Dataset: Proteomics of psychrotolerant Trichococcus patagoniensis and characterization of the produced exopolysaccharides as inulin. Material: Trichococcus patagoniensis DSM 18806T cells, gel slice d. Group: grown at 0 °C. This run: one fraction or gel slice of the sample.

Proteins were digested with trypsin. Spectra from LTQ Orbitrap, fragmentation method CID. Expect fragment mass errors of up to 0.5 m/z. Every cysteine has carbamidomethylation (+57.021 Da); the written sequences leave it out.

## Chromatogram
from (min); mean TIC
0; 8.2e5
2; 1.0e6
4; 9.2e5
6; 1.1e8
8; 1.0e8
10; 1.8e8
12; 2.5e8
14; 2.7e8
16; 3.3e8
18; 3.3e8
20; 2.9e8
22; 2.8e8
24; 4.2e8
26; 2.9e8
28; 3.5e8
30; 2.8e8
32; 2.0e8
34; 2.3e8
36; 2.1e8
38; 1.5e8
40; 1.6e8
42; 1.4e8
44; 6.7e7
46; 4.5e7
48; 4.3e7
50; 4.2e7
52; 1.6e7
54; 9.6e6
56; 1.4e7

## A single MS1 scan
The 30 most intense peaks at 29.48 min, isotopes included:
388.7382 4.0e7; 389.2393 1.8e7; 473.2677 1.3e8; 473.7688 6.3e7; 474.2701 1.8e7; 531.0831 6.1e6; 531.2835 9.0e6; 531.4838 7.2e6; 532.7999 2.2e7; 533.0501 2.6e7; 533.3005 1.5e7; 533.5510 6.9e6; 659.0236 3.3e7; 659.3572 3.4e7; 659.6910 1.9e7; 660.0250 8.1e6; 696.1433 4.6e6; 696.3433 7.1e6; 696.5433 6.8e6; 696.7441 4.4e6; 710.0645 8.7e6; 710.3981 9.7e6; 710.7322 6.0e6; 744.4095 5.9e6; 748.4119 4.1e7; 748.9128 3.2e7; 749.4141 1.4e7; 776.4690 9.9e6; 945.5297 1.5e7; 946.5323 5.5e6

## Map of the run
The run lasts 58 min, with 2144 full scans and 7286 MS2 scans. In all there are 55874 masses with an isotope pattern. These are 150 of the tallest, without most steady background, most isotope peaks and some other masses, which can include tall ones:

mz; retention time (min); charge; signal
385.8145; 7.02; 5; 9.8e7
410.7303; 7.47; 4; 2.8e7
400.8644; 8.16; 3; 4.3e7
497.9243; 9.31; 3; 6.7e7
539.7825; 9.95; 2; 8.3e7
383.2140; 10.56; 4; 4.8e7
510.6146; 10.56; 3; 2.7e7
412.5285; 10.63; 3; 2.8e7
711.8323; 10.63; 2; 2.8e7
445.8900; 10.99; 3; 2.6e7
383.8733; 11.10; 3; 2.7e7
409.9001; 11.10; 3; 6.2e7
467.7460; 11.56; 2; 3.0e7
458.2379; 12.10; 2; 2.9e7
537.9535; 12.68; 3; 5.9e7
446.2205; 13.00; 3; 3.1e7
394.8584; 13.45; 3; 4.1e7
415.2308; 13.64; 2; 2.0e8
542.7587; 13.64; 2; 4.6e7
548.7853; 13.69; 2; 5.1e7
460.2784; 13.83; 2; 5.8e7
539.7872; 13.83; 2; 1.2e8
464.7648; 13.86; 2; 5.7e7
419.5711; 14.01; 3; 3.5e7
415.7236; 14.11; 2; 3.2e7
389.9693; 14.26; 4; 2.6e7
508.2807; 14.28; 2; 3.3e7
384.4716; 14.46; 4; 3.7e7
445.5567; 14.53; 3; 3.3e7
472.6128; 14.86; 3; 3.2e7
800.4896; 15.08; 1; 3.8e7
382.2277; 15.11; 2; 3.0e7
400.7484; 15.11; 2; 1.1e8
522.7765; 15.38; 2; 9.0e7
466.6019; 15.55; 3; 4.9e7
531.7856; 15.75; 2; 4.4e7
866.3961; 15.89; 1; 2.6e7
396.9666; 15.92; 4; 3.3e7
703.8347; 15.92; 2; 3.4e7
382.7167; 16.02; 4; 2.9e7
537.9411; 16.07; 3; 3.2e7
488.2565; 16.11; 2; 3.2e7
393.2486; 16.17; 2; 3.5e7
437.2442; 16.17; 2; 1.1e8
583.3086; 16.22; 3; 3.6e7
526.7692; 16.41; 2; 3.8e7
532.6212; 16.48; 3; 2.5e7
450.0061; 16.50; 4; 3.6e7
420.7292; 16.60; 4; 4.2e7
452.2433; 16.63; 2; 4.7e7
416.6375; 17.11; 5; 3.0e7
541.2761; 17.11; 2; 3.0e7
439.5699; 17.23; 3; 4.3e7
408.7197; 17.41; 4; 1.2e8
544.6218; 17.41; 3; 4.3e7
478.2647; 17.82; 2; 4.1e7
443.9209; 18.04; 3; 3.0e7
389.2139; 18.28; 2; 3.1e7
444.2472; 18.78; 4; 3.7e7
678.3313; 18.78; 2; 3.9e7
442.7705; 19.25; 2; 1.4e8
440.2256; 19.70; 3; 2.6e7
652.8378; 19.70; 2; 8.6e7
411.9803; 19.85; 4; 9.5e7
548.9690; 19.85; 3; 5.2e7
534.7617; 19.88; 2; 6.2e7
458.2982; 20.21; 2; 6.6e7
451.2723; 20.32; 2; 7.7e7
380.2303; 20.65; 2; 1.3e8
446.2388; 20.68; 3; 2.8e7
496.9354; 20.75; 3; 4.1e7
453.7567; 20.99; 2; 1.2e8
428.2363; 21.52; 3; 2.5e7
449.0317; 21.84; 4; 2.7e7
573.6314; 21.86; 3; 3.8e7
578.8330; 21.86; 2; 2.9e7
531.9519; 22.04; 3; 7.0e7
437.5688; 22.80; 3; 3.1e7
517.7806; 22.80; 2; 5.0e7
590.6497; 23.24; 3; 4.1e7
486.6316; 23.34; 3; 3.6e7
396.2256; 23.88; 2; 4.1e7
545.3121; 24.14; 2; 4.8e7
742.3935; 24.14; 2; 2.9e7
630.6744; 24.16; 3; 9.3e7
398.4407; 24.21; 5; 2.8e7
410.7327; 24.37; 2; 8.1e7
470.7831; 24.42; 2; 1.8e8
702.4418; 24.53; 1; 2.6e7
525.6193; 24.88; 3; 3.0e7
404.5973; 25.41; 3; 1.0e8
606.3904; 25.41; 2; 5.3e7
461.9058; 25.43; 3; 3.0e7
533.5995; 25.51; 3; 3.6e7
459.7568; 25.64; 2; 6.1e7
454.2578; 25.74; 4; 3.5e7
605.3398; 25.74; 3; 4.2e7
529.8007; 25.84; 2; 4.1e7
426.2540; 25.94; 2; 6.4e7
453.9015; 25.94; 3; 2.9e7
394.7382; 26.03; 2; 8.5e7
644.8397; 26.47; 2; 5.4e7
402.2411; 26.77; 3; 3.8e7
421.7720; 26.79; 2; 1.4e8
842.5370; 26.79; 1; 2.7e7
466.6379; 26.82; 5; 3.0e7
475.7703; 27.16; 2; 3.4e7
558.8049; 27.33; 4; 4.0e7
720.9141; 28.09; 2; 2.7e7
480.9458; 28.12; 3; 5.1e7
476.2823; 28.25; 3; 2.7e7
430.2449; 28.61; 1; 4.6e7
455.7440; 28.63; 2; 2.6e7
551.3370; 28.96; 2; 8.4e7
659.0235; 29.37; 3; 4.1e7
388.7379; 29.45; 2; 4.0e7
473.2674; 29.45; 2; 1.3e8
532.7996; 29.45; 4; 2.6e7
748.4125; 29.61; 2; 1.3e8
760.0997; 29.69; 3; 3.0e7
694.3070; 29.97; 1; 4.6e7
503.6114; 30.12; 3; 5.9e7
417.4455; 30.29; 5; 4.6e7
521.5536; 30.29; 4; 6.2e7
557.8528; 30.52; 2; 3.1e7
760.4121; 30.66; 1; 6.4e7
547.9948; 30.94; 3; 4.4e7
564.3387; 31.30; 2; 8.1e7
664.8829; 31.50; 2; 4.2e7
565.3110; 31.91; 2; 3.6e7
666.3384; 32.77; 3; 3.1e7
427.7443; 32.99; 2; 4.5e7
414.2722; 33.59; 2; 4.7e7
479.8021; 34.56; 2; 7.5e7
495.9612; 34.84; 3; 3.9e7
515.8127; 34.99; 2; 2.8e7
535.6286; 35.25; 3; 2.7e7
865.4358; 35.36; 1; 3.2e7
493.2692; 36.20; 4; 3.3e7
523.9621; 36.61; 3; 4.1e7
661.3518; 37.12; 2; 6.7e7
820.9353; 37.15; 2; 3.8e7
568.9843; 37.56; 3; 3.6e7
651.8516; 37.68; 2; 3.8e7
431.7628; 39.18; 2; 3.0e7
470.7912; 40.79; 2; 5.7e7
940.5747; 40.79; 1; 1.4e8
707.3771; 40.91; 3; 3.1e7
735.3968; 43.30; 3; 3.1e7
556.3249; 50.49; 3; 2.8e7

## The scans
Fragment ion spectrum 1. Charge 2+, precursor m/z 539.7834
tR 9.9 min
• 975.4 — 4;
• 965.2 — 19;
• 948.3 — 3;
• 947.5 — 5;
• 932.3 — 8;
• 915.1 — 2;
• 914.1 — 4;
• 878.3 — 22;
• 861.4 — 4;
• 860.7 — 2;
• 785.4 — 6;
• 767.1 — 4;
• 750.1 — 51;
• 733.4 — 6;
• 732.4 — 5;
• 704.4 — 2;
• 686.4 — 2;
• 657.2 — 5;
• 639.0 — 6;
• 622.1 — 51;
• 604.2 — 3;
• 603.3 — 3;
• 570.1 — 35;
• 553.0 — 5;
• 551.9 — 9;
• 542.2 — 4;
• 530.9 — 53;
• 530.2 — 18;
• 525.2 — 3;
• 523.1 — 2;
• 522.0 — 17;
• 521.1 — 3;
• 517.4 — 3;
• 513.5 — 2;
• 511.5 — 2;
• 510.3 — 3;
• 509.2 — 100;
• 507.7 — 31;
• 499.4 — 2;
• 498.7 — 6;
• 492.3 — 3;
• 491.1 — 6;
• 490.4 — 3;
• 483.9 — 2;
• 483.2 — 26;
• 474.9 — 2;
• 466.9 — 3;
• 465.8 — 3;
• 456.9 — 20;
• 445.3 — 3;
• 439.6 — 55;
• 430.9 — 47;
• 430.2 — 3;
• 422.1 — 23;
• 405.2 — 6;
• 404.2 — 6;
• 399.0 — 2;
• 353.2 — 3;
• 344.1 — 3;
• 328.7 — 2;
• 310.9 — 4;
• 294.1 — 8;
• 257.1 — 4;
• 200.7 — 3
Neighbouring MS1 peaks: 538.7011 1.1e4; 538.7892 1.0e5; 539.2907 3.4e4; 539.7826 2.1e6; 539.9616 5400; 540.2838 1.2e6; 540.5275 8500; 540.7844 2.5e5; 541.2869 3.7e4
Marked peaks:
509.2	y4+
439.6	y7++
530.9	p-H2O++
622.1	y5+
750.1	y6+
570.1	b5+
483.2	y8++
422.1	y3+
878.3	y7+
456.9	b4+
965.2	y8+
551.9	b5-H2O+
932.3	b8+
294.1	y2+
491.1	y4-H2O+
785.4	b7+
657.2	b6+
310.9	b3-H2O+
510.3	y4+ iso1
Candidates:
1. ISQQLSQM(ox)K (firm)
Source protein: Large ribosomal subunit protein bL35 (rpmI, A0A2T5IR04)

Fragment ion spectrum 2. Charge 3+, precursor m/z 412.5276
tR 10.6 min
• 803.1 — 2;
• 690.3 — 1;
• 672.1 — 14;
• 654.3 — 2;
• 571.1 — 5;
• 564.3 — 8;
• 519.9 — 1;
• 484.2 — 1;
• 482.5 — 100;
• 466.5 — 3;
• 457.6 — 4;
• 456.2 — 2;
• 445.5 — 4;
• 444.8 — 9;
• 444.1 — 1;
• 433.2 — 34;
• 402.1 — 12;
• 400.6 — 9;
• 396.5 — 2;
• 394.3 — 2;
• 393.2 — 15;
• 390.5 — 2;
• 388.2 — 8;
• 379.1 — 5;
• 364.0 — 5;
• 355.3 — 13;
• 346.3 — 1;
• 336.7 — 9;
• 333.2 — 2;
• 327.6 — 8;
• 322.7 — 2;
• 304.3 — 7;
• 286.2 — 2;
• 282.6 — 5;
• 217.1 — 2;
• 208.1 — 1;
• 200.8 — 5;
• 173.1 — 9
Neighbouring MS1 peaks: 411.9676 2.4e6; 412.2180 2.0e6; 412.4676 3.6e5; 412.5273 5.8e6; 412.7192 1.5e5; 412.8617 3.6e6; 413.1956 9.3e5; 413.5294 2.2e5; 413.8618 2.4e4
Marked peaks:
433.2	y3+
393.2	b7-H2O++
672.1	b6+
402.1	b7++
336.7	b6++
564.3	y4+
327.6	b6-H2O++
304.3	y2+
282.6	y4++
333.2	y5++
Candidates:
1. LRGEDTMEER (firm)
Source protein: Small ribosomal subunit protein uS7 (rpsG, A0A2T5IPA7)

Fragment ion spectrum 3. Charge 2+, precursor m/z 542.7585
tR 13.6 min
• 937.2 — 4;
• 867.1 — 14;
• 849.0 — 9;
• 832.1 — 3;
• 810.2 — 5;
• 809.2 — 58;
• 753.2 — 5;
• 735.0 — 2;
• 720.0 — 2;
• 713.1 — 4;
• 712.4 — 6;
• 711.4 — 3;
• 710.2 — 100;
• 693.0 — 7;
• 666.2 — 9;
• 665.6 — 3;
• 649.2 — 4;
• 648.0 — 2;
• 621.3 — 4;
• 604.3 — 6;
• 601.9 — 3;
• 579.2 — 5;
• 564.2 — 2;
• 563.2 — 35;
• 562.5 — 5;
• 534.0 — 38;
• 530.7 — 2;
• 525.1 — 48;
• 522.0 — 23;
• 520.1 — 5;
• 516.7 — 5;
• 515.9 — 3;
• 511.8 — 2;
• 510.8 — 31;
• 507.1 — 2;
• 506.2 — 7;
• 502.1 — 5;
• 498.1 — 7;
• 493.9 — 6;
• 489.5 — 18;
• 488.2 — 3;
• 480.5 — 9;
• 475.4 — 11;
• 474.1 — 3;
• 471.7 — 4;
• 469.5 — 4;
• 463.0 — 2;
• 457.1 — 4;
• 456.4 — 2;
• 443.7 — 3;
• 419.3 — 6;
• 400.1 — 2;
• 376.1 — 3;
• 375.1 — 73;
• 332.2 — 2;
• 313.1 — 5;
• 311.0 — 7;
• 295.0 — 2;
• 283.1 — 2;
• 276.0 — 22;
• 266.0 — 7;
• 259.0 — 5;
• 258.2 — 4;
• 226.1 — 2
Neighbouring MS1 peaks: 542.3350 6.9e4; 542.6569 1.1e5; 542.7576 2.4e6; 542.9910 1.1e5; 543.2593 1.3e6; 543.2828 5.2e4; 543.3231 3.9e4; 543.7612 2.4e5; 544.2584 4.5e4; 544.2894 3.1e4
Marked peaks:
710.2	y7+
375.1	b3+
809.2	y8+
534.0	p-H2O++
563.2	y6+
522.0	b4+
276.0	b2+
867.1	b8+
666.2	b6+
506.2	y5+
419.3	y4+
810.2	y8+ iso1
579.2	b5+
259.0	b2-NH3+
753.2	b7+
649.2	b6-NH3+
488.2	y5-H2O+
376.1	b3+ iso1
507.1	y5+ iso1
332.2	y3+
564.2	y6+ iso1
Candidates:
1. M(ox)QVFGSSNKA (firm)
Source protein: Fructose-bisphosphate aldolase (C8U37_11733, A0A2T5IF45)

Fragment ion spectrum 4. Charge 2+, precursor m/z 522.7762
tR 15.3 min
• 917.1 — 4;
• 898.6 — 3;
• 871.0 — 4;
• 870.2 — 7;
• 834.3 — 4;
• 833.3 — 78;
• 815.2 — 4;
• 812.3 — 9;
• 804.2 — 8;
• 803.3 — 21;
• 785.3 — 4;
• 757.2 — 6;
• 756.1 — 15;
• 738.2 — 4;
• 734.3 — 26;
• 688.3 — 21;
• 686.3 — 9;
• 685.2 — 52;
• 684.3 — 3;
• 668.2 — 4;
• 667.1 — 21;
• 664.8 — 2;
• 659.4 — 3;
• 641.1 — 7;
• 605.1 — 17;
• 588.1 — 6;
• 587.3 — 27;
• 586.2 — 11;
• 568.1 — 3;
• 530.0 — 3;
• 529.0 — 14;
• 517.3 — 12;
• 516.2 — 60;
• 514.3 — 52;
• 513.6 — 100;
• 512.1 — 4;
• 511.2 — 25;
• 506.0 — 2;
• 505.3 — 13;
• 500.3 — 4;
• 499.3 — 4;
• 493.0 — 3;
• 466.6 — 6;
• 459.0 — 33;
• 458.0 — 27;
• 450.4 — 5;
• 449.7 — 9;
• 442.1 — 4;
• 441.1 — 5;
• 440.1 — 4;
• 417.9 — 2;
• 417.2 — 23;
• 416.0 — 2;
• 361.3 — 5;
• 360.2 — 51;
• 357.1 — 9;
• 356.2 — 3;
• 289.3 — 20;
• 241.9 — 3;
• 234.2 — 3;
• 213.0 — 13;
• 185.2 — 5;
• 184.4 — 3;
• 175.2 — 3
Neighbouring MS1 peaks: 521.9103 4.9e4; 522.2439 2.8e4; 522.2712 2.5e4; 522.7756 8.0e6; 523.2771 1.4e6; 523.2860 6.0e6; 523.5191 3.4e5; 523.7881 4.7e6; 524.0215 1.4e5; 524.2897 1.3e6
Marked peaks:
513.6	p-H2O++
516.2	y5+
685.2	b8+
360.2	y3+
459.0	y4+ or y9++
458.0	b5+
587.3	y6+
511.2	b6-H2O+
667.1	b8-H2O+
803.3	y8+
688.3	y7+
289.3	y2+
756.1	b9+
529.0	b6+
517.3	y5+ iso1
586.2	b7+
357.1	b4+
686.3	b8+ iso1
449.7	y9-H2O++
804.2	y8+ iso1
870.2	b10+
588.1	y6+ iso1
757.2	b9+ iso1
361.3	y3+ iso1
738.2	b9-H2O+
512.1	b6-H2O+ iso1
440.1	b5-H2O+
668.2	b8-H2O+ iso1
785.3	y8-H2O+
530.0	b6+ iso1
568.1	b7-H2O+
175.2	y1+
Candidates:
1. GALDTAGVANR (firm)
Source protein: Small ribosomal subunit protein uS12 (rpsL, A0A2T5IPA5)

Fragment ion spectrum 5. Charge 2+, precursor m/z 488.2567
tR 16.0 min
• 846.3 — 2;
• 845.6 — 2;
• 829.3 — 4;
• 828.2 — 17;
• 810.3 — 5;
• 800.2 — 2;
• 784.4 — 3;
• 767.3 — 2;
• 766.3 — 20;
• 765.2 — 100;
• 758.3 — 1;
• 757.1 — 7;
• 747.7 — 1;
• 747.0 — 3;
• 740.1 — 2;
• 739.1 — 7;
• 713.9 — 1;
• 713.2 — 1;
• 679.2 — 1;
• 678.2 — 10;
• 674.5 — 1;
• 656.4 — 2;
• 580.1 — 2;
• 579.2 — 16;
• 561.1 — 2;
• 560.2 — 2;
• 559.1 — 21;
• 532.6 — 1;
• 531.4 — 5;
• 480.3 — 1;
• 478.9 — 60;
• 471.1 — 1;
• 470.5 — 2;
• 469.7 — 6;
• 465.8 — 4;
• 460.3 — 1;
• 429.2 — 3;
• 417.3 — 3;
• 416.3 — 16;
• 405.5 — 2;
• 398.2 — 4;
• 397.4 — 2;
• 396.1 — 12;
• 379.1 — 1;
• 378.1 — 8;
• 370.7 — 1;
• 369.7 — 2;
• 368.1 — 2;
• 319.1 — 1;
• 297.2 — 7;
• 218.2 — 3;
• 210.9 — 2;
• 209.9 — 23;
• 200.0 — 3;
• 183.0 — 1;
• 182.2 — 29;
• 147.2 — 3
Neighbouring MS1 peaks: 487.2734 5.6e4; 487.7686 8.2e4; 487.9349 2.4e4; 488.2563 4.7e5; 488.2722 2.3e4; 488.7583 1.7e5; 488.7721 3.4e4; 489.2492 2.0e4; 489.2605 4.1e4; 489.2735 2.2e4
Marked peaks:
765.2	y7+
478.9	p-H2O++
766.3	y7+ iso1
416.3	y4+
579.2	y5+
678.2	y6+
398.2	y4-H2O+
218.2	y2+
417.3	y4+ iso1
561.1	y5-H2O+
846.3	y8-H2O+
580.1	y5+ iso1
679.2	y6+ iso1
Candidates:
1. (pyro)-QVSVYPTAK (good)
Source protein: Large ribosomal subunit protein bL27 (rpmA, A0A2T5IR69)

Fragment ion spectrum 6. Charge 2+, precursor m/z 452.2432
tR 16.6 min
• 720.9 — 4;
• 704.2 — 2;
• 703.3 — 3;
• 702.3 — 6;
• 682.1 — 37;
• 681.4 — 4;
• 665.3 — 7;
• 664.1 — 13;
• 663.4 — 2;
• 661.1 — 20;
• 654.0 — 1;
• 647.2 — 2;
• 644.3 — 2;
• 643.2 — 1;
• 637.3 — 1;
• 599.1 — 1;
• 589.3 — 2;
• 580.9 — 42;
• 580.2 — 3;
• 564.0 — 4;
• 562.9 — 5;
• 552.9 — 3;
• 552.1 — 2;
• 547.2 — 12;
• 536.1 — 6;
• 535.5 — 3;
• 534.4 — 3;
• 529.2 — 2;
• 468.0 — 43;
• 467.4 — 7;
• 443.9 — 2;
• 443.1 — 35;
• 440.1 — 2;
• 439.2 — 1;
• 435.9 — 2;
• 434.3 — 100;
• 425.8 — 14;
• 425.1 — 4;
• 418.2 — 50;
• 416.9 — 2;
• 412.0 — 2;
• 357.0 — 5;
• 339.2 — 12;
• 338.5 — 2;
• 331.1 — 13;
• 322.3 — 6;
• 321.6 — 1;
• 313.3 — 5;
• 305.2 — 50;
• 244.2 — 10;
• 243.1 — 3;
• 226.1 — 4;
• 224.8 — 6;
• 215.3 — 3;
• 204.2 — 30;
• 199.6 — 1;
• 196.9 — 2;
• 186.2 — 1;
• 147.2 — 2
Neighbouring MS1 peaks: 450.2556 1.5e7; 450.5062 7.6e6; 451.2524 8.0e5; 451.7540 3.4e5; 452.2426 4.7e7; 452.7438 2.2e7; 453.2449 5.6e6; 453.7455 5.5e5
Marked peaks:
418.2	y4+
305.2	y3+
443.1	p-H2O++
204.2	y2+
661.1	y6+
331.1	y6++
339.2	b3-H2O+
547.2	y5+
357.0	b3+
243.1	b2+
529.2	y5-H2O+
Candidates:
1. ELNELTGK (firm)
Source protein: Small ribosomal subunit protein uS3 (rpsC, A0A2T5IP89)

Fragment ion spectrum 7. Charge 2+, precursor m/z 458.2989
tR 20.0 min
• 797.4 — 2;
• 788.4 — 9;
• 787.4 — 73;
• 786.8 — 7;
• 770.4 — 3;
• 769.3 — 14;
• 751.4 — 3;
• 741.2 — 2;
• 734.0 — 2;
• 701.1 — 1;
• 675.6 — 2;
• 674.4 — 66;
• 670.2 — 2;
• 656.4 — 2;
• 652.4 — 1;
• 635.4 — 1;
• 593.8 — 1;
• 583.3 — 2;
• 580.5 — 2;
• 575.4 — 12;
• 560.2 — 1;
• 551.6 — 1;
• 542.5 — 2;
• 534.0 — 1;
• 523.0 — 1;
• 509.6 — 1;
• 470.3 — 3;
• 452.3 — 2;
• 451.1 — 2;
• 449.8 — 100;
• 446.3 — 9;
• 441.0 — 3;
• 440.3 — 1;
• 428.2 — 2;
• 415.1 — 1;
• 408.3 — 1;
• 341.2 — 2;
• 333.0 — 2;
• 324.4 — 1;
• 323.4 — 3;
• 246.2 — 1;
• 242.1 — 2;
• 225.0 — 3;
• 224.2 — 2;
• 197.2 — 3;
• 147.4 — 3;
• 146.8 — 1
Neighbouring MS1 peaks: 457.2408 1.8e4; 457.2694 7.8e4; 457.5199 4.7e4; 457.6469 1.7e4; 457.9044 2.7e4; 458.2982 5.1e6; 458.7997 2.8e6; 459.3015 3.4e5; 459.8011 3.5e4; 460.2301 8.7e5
Marked peaks:
787.4	y7+
674.4	y6+
769.3	b7+
575.4	y5+
446.3	y4+
788.4	y7+ iso1
751.4	b7-H2O+
225.0	b2-NH3+
470.3	b4+
670.2	b6+
583.3	b5+
656.4	y6-H2O+
341.2	b3+
242.1	b2+
675.6	y6+ iso1
246.2	y2+
Candidates:
1. KLVELSVK (firm)
Source protein: Large ribosomal subunit protein uL13 (rplM, A0A2T5IHD5)

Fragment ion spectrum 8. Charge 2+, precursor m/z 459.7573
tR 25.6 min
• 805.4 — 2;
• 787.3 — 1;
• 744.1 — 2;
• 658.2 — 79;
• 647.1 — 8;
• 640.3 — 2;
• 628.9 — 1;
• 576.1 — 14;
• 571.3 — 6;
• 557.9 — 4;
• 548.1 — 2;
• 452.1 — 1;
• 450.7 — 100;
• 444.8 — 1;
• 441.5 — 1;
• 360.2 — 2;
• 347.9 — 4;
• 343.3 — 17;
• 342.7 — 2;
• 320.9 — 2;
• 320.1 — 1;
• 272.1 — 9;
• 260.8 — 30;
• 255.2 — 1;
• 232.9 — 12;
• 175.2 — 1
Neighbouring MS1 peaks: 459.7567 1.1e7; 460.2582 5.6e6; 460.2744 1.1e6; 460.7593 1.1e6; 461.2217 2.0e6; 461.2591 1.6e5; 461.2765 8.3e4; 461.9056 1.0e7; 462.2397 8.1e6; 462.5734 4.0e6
Marked peaks:
450.7	p-H2O++
658.2	y6+
260.8	b2+
343.3	y3+
576.1	b5+
232.9	a2+
272.1	y2+
647.1	b6+
571.3	y5+
347.9	b3+
805.4	y7+
640.3	y6-H2O+
Candidates:
1. LFSDIAPR (firm)
Source protein: Large ribosomal subunit protein bL17 (rplQ, A0A2T5IP66)

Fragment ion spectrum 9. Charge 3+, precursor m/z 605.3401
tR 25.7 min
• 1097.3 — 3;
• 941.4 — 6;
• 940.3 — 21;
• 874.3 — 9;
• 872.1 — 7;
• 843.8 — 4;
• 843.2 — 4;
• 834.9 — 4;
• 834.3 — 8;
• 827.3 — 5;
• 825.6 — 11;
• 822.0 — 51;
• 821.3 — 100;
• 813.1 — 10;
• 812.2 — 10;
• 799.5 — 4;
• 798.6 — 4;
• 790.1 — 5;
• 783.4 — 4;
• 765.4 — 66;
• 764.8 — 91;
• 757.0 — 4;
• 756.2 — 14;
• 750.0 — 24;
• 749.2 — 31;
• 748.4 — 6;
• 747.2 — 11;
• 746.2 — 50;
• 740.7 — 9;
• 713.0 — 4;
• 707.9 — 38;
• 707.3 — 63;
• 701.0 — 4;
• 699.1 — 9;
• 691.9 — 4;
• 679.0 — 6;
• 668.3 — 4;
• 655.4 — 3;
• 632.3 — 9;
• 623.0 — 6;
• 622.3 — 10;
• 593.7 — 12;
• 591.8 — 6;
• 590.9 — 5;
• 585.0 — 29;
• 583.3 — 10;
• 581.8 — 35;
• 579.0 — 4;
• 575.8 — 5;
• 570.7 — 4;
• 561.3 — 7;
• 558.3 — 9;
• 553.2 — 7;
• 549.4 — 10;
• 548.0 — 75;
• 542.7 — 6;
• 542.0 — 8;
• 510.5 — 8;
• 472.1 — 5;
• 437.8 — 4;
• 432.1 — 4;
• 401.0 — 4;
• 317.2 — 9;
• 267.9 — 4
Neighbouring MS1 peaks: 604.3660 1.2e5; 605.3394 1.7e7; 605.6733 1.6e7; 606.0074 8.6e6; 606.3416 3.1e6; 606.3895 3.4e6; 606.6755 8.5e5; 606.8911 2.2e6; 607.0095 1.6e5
Marked peaks:
821.3	y15++
764.8	y14++
548.0	y15+++
707.3	y13++
746.2	y7+
581.8	y16+++
749.2	b14++
940.3	b9+
747.2	y7+ iso1
622.3	y11++
549.4	y10-H2O++
583.3	b11-NH3++ or b11-H2O++
558.3	y10++
317.2	y3+
740.7	b14-H2O++ or b14-NH3++
699.1	b7+ or y13-NH3++
874.3	y8+
632.3	y6+
834.3	b16++
553.2	b6-H2O+
561.3	y5+
872.1	y16++
941.4	b9+ iso1
679.0	y12++
591.8	b11++
827.3	b8+
691.9	b13++
432.1	y4+
401.0	b4+
437.8	y8++
Candidates:
1. ATIDGLKQLKNAEDVAK (firm)
Source protein: Small ribosomal subunit protein uS5 (rpsE, A0A2T5IP79)

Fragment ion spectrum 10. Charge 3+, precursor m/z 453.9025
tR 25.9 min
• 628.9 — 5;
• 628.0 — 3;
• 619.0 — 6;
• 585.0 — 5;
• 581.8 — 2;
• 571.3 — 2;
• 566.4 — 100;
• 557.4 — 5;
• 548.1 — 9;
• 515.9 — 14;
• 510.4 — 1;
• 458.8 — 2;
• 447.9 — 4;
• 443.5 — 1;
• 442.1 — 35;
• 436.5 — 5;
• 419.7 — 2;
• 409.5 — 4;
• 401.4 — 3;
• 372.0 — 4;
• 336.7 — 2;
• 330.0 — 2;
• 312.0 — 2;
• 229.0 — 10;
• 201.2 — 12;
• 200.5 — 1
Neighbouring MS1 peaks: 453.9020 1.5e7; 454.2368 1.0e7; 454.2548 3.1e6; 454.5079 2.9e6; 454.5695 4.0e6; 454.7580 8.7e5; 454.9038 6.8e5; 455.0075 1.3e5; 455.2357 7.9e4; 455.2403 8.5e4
Marked peaks:
566.4	y9++
515.9	y8++
201.2	a2+
229.0	b2+
557.4	y9-H2O++
Candidates:
1. DLTNDELDRIR (firm)
Source protein: Small ribosomal subunit protein uS13 (rpsM, A0A2T5IP93)

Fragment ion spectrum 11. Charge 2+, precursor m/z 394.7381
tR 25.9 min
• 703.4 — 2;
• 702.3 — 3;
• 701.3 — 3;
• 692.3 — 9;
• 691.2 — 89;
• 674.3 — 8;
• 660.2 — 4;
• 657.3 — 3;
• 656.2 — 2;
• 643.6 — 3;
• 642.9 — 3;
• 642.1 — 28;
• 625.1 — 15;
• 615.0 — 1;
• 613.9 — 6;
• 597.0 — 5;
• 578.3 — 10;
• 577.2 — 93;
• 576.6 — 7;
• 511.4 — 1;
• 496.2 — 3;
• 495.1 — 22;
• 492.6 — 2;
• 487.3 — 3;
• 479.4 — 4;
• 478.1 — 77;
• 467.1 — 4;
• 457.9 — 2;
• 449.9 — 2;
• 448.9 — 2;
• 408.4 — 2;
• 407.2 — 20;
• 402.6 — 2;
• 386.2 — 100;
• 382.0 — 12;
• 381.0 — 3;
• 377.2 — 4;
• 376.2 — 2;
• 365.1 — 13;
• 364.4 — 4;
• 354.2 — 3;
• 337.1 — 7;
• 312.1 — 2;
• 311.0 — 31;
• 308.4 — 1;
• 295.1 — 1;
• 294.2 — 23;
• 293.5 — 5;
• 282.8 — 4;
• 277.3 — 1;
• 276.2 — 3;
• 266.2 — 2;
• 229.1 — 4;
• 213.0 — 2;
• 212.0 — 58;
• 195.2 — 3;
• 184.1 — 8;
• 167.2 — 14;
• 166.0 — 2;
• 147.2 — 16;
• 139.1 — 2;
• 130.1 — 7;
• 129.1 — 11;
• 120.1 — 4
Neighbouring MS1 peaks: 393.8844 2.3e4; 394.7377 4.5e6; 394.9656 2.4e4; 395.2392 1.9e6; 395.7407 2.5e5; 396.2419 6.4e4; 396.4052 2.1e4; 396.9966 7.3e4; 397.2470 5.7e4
Marked peaks:
577.2	y5+
691.2	y6+
478.1	y4+
212.0	b2+
311.0	b3+
642.1	b6+
294.2	y2+
495.1	b5+
407.2	y3+
147.2	y1+
625.1	b6-NH3+
365.1	b4-NH3+
382.0	b4+
129.1	y1-H2O+
578.3	y5+ iso1
692.3	y6+ iso1
674.3	y6-NH3+
184.1	a2+
120.1	Imm-F
642.9	b6+ iso1
496.2	b5+ iso1
408.4	y3+ iso1
Candidates:
1. PNVALFK (firm)
Source protein: Large ribosomal subunit protein uL4 (rplD, A0A2T5IP90)

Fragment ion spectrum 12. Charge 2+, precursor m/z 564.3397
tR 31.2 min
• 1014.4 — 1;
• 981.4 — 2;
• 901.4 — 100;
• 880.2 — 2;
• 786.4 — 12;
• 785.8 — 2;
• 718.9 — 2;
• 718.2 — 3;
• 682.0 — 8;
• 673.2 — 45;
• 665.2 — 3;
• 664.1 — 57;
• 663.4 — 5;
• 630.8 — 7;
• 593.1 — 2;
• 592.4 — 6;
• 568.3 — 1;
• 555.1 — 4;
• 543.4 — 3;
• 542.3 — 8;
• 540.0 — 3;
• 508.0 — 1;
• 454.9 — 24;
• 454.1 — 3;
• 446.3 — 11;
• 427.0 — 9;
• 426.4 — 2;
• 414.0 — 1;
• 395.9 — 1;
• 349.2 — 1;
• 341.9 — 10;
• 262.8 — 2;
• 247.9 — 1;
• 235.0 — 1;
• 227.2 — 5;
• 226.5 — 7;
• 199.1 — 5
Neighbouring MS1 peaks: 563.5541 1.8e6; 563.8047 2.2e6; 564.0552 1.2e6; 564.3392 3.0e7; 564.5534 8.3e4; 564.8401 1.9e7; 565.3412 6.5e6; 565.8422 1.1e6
Marked peaks:
901.4	y8+
673.2	y6+
454.9	b4+
786.4	y7+
446.3	y4+
341.9	b3+
427.0	a4+
542.3	y5-H2O+
227.2	b2+
199.1	a2+
543.4	y5-H2O+ iso1
981.4	b9+
568.3	b5+
Candidates:
1. LIDIINPTTK (firm)
Source protein: Small ribosomal subunit protein uS10 (rpsJ, A0A2T5IPA1)

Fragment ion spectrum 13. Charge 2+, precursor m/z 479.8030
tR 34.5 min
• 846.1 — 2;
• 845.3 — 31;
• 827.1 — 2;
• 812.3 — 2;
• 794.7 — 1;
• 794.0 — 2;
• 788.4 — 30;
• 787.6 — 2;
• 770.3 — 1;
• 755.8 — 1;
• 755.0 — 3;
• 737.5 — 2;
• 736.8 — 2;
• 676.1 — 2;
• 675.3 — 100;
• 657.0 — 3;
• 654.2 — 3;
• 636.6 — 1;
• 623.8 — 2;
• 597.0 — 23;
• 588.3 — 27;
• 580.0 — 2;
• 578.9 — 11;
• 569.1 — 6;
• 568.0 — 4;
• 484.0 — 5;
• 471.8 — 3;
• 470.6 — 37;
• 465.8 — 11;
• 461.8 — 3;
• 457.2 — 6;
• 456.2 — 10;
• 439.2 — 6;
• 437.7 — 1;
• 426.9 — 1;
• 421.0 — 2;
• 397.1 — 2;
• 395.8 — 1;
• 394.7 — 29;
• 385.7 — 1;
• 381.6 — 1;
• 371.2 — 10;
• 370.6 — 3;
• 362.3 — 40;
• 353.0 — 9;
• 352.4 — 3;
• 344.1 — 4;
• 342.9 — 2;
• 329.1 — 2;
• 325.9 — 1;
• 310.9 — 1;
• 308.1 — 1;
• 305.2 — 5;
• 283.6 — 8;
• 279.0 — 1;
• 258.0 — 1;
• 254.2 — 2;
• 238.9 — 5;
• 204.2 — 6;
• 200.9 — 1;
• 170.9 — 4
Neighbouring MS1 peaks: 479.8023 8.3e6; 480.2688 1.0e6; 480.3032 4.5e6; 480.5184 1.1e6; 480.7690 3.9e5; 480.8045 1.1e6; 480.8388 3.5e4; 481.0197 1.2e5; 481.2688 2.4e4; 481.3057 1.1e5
Marked peaks:
675.3	y7+
362.3	y4+
470.6	p-H2O++
845.3	y9+
788.4	y8+
394.7	y8++
588.3	y6+
597.0	b6+
456.2	a5+
371.2	b4+
353.0	b4-H2O+
204.2	y2+
305.2	y3+
170.9	b2+
344.1	y4-H2O+
654.2	b7+
737.5	b8-H2O+
812.3	b9+
846.1	y9+ iso1
676.1	y7+ iso1
Candidates:
1. LGISLLGTGK (firm)
Source protein: Small ribosomal subunit protein uS4 (rpsD, A0A2T5IR70)

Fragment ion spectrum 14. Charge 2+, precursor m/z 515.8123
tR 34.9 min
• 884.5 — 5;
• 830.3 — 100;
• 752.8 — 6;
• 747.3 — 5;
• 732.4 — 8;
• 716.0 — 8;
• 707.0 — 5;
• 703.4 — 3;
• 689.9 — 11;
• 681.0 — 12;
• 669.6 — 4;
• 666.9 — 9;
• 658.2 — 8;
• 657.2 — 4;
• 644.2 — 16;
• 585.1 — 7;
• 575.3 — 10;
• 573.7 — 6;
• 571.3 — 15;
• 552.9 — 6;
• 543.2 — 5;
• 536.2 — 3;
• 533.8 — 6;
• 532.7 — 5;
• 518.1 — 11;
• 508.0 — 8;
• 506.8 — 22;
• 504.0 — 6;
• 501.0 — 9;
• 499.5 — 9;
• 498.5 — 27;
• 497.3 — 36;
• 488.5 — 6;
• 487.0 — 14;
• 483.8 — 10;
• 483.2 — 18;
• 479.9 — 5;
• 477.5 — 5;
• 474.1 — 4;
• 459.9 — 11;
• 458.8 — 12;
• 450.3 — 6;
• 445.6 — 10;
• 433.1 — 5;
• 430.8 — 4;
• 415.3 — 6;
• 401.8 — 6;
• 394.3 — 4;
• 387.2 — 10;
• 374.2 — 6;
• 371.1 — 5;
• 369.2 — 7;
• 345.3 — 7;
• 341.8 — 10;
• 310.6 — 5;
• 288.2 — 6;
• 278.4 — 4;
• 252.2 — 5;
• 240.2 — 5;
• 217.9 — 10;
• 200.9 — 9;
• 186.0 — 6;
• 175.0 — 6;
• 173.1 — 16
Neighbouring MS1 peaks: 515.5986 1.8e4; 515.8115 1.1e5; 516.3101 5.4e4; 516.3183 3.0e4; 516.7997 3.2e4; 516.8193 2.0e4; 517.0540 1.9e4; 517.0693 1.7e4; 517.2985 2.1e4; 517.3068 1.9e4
Marked peaks:
830.3	y8+
506.8	p-H2O++
173.1	a2+
644.2	y6+
571.3	b6+
387.2	b4+ or y7++
200.9	b2+
658.2	b7+
884.5	b9+
543.2	a6+
Candidates:
1. SIGEAISILK (firm)
Source protein: Large ribosomal subunit protein uL22 (rplV, A0A2T5IP96)

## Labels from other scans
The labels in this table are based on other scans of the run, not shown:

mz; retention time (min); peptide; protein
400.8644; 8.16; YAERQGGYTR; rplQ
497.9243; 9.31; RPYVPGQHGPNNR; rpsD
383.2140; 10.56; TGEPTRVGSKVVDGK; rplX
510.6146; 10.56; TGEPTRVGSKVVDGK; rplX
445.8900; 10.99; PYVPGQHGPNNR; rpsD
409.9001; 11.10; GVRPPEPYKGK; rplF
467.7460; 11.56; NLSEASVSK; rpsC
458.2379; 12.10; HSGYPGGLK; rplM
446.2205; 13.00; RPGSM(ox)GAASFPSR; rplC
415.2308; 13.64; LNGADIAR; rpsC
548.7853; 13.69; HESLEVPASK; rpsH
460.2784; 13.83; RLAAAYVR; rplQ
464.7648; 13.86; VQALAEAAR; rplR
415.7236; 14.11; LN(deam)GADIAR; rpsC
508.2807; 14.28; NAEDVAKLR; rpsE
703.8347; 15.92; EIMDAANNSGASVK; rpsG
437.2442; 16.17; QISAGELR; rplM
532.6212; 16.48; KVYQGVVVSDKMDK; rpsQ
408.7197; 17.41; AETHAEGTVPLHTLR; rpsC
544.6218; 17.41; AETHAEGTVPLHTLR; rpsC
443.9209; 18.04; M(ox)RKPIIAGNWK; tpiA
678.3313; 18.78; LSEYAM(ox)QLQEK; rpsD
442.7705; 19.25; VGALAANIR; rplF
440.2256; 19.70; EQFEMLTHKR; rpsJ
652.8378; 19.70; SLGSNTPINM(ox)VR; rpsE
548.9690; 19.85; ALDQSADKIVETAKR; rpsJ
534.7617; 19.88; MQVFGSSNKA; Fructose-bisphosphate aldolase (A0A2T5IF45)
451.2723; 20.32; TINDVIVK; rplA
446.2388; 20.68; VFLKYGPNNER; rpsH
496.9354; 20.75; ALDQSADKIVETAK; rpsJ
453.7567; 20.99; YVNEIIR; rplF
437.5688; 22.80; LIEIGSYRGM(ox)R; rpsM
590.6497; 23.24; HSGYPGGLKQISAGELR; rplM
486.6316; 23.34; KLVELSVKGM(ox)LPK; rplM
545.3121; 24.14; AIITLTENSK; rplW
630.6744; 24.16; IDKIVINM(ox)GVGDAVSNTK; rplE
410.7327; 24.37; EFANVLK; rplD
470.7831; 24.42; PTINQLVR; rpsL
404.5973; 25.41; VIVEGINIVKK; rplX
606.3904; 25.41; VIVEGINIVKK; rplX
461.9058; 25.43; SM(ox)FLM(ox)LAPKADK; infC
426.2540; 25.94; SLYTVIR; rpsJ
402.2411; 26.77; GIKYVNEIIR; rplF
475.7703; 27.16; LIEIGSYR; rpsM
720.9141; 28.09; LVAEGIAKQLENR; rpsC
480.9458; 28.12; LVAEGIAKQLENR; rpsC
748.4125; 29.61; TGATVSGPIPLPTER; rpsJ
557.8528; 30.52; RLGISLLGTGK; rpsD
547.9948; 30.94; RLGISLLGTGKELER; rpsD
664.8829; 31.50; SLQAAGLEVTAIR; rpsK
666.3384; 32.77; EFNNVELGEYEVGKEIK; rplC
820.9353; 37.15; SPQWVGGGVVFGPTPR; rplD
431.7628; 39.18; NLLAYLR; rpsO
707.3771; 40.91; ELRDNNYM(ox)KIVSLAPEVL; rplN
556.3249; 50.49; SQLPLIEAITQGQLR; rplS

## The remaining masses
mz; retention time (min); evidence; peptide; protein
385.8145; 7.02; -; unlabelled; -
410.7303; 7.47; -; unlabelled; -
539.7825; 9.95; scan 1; ISQQLSQM(ox)K; rpmI
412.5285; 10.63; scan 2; LRGEDTMEER; rpsG
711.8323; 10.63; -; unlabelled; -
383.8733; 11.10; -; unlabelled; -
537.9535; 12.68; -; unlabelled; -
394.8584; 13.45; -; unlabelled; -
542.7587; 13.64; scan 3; M(ox)QVFGSSNKA; Fructose-bisphosphate aldolase (A0A2T5IF45)
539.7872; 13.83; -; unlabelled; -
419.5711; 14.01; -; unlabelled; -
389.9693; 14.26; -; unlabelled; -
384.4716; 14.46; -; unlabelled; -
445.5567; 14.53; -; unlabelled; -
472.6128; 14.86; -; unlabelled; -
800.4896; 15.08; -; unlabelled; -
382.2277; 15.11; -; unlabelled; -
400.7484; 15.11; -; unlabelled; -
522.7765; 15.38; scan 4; GALDTAGVANR; rpsL
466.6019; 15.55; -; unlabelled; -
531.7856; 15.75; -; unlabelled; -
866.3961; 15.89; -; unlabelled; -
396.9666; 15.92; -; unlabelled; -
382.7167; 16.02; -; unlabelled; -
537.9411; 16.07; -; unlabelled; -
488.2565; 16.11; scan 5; (pyro)-QVSVYPTAK; rpmA
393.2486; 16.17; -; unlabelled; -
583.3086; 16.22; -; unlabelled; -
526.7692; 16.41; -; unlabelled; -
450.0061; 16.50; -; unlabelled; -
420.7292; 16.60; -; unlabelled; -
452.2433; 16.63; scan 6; ELNELTGK; rpsC
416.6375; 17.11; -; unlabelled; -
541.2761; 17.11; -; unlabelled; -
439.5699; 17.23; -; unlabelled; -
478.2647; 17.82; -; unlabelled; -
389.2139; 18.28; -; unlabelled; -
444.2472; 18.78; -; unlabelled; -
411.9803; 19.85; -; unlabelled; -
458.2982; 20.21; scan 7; KLVELSVK; rplM
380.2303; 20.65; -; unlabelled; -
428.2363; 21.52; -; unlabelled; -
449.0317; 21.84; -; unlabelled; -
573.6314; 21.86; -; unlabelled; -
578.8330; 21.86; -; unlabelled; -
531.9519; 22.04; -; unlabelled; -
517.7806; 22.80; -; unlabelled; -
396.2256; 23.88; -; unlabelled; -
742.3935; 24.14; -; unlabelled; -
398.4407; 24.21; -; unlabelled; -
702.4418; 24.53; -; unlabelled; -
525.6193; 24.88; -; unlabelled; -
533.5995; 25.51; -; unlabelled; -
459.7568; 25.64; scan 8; LFSDIAPR; rplQ
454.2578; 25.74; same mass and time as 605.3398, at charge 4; ATIDGLKQLKNAEDVAK; rpsE
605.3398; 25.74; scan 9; ATIDGLKQLKNAEDVAK; rpsE
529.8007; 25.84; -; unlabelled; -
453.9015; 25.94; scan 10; DLTNDELDRIR; rpsM
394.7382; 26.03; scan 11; PNVALFK; rplD
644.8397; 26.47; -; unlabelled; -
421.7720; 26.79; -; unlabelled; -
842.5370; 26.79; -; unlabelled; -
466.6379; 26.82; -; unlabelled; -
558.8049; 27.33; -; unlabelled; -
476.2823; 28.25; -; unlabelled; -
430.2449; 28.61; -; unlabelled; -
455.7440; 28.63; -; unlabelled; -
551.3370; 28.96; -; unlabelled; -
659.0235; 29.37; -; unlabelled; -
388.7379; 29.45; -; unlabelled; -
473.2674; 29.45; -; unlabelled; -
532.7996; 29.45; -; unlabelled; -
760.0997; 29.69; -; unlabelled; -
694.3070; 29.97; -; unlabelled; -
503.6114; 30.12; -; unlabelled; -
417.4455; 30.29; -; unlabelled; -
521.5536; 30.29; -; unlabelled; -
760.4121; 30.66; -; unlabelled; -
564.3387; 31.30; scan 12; LIDIINPTTK; rpsJ
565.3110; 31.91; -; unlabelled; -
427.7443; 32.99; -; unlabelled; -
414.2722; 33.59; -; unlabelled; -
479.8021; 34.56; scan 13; LGISLLGTGK; rpsD
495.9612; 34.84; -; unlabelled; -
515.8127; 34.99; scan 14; SIGEAISILK; rplV
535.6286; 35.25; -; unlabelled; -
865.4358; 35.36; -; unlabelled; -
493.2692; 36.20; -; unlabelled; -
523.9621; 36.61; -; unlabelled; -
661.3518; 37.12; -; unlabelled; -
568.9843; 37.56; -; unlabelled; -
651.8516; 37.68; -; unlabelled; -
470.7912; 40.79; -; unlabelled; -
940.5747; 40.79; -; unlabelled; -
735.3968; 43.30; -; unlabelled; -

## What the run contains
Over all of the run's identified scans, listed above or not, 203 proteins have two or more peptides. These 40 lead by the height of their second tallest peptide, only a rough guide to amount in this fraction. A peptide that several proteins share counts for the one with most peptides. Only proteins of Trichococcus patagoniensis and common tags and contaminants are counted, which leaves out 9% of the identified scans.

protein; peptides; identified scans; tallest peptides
Large ribosomal subunit protein uL6 (rplF, A0A2T5IP81); 21; 35; 1.4e8 1.2e8 6.2e7
Small ribosomal subunit protein uS3 (rpsC, A0A2T5IP89); 30; 45; 2.0e8 1.1e8 4.7e7
Small ribosomal subunit protein uS12 (rpsL, A0A2T5IPA5); 6; 8; 1.8e8 9.0e7 1.5e7
Large ribosomal subunit protein uL4 (rplD, A0A2T5IP90); 16; 29; 8.5e7 8.1e7 4.0e7
Small ribosomal subunit protein uS10 (rpsJ, A0A2T5IPA1); 15; 22; 1.3e8 8.1e7 6.4e7
Small ribosomal subunit protein uS4 (rpsD, A0A2T5IR70); 34; 69; 7.5e7 6.7e7 4.4e7
Large ribosomal subunit protein uL13 (rplM, A0A2T5IHD5); 17; 29; 1.1e8 6.6e7 4.1e7
Large ribosomal subunit protein bL17 (rplQ, A0A2T5IP66); 18; 35; 6.1e7 5.8e7 4.3e7
Small ribosomal subunit protein uS5 (rpsE, A0A2T5IP79); 23; 51; 8.6e7 4.2e7 3.3e7
Large ribosomal subunit protein uL3 (rplC, A0A2T5IPA3); 19; 36; 3.1e7 3.1e7 1.8e7
Small ribosomal subunit protein uS13 (rpsM, A0A2T5IP93); 13; 18; 3.4e7 3.1e7 2.9e7
Small ribosomal subunit protein uS7 (rpsG, A0A2T5IPA7); 25; 47; 3.4e7 2.8e7 1.8e7
Small ribosomal subunit protein uS8 (rpsH, A0A2T5IPA9); 17; 35; 5.1e7 2.8e7 2.3e7
Large ribosomal subunit protein uL24 (rplX, A0A2T5IP82); 8; 21; 1.0e8 2.7e7 1.7e7
Small ribosomal subunit protein uS17 (rpsQ, A0A2T5IP95); 14; 34; 8.0e7 2.5e7 1.7e7
Large ribosomal subunit protein uL14 (rplN, A0A2T5IP84); 19; 28; 3.1e7 2.5e7 2.4e7
Large ribosomal subunit protein uL15 (rplO, A0A2T5IP64); 19; 35; 2.4e7 2.4e7 2.2e7
Small ribosomal subunit protein uS11 (rpsK, A0A2T5IP70); 14; 24; 4.2e7 2.3e7 1.8e7
Fructose-bisphosphate aldolase (C8U37_11733, A0A2T5IF45); 18; 32; 6.2e7 2.2e7 1.2e7
Small ribosomal subunit protein uS19 (rpsS, A0A2T5IP91); 15; 22; 4.2e7 2.2e7 1.9e7
Large ribosomal subunit protein bL27 (rpmA, A0A2T5IR69); 9; 12; 3.2e7 2.1e7 1.7e7
Large ribosomal subunit protein uL5 (rplE, A0A2T5IP92); 24; 67; 9.3e7 2.0e7 1.7e7
Large ribosomal subunit protein uL16 (rplP, A0A2T5IP78); 15; 31; 2.5e7 2.0e7 1.6e7
Large ribosomal subunit protein uL1 (rplA, A0A2T5IJB3); 26; 41; 7.7e7 1.9e7 1.5e7
Large ribosomal subunit protein uL18 (rplR, A0A2T5IP88); 12; 25; 5.7e7 1.6e7 7.6e6
Large ribosomal subunit protein uL23 (rplW, A0A2T5IPA0); 12; 20; 4.8e7 1.6e7 1.4e7
Triosephosphate isomerase (tpiA, A0A2T5IN60); 18; 34; 3.0e7 1.5e7 1.4e7
Large ribosomal subunit protein bL35 (rpmI, A0A2T5IR04); 6; 16; 8.3e7 1.5e7 9.0e6
Small ribosomal subunit protein bS16 (rpsP, A0A2T5IAE5); 11; 14; 2.2e7 1.3e7 1.1e7
Large ribosomal subunit protein uL22 (rplV, A0A2T5IP96); 10; 12; 2.8e7 1.3e7 4.2e6
Translation initiation factor IF-3 (infC, A0A2T5IQY1); 12; 22; 3.0e7 1.2e7 9.8e6
Small ribosomal subunit protein uS9 (rpsI, A0A2T5IHG6); 6; 9; 1.9e7 1.2e7 9.8e6
Single-stranded DNA-binding protein (C8U37_11359, A0A2T5IIM9); 14; 17; 1.2e7 1.1e7 4.7e6
UPF0251 protein C8U37_10850 (C8U37_10850, A0A2T5IL03); 15; 30; 1.0e7 8.0e6 4.9e6
Large ribosomal subunit protein uL11 (rplK, A0A2T5IJA7); 18; 44; 1.4e7 7.8e6 2.3e6
DNA-binding response OmpR family regulator (C8U37_10722, A0A2T5ILF3); 10; 12; 1.0e7 7.3e6 4.3e6
Large ribosomal subunit protein bL19 (rplS, A0A2T5IAE0); 9; 18; 2.8e7 6.9e6 6.3e6
Glyceraldehyde-3-phosphate dehydrogenase (C8U37_105161, A0A2T5IN64); 16; 19; 7.7e6 6.3e6 1.8e6
Large ribosomal subunit protein uL10 (rplJ, A0A2T5IJD6); 11; 15; 1.8e7 6.2e6 2.8e6
S1 RNA binding domain protein (C8U37_10341, A0A2T5IPA4); 11; 14; 1.1e7 6.0e6 4.8e6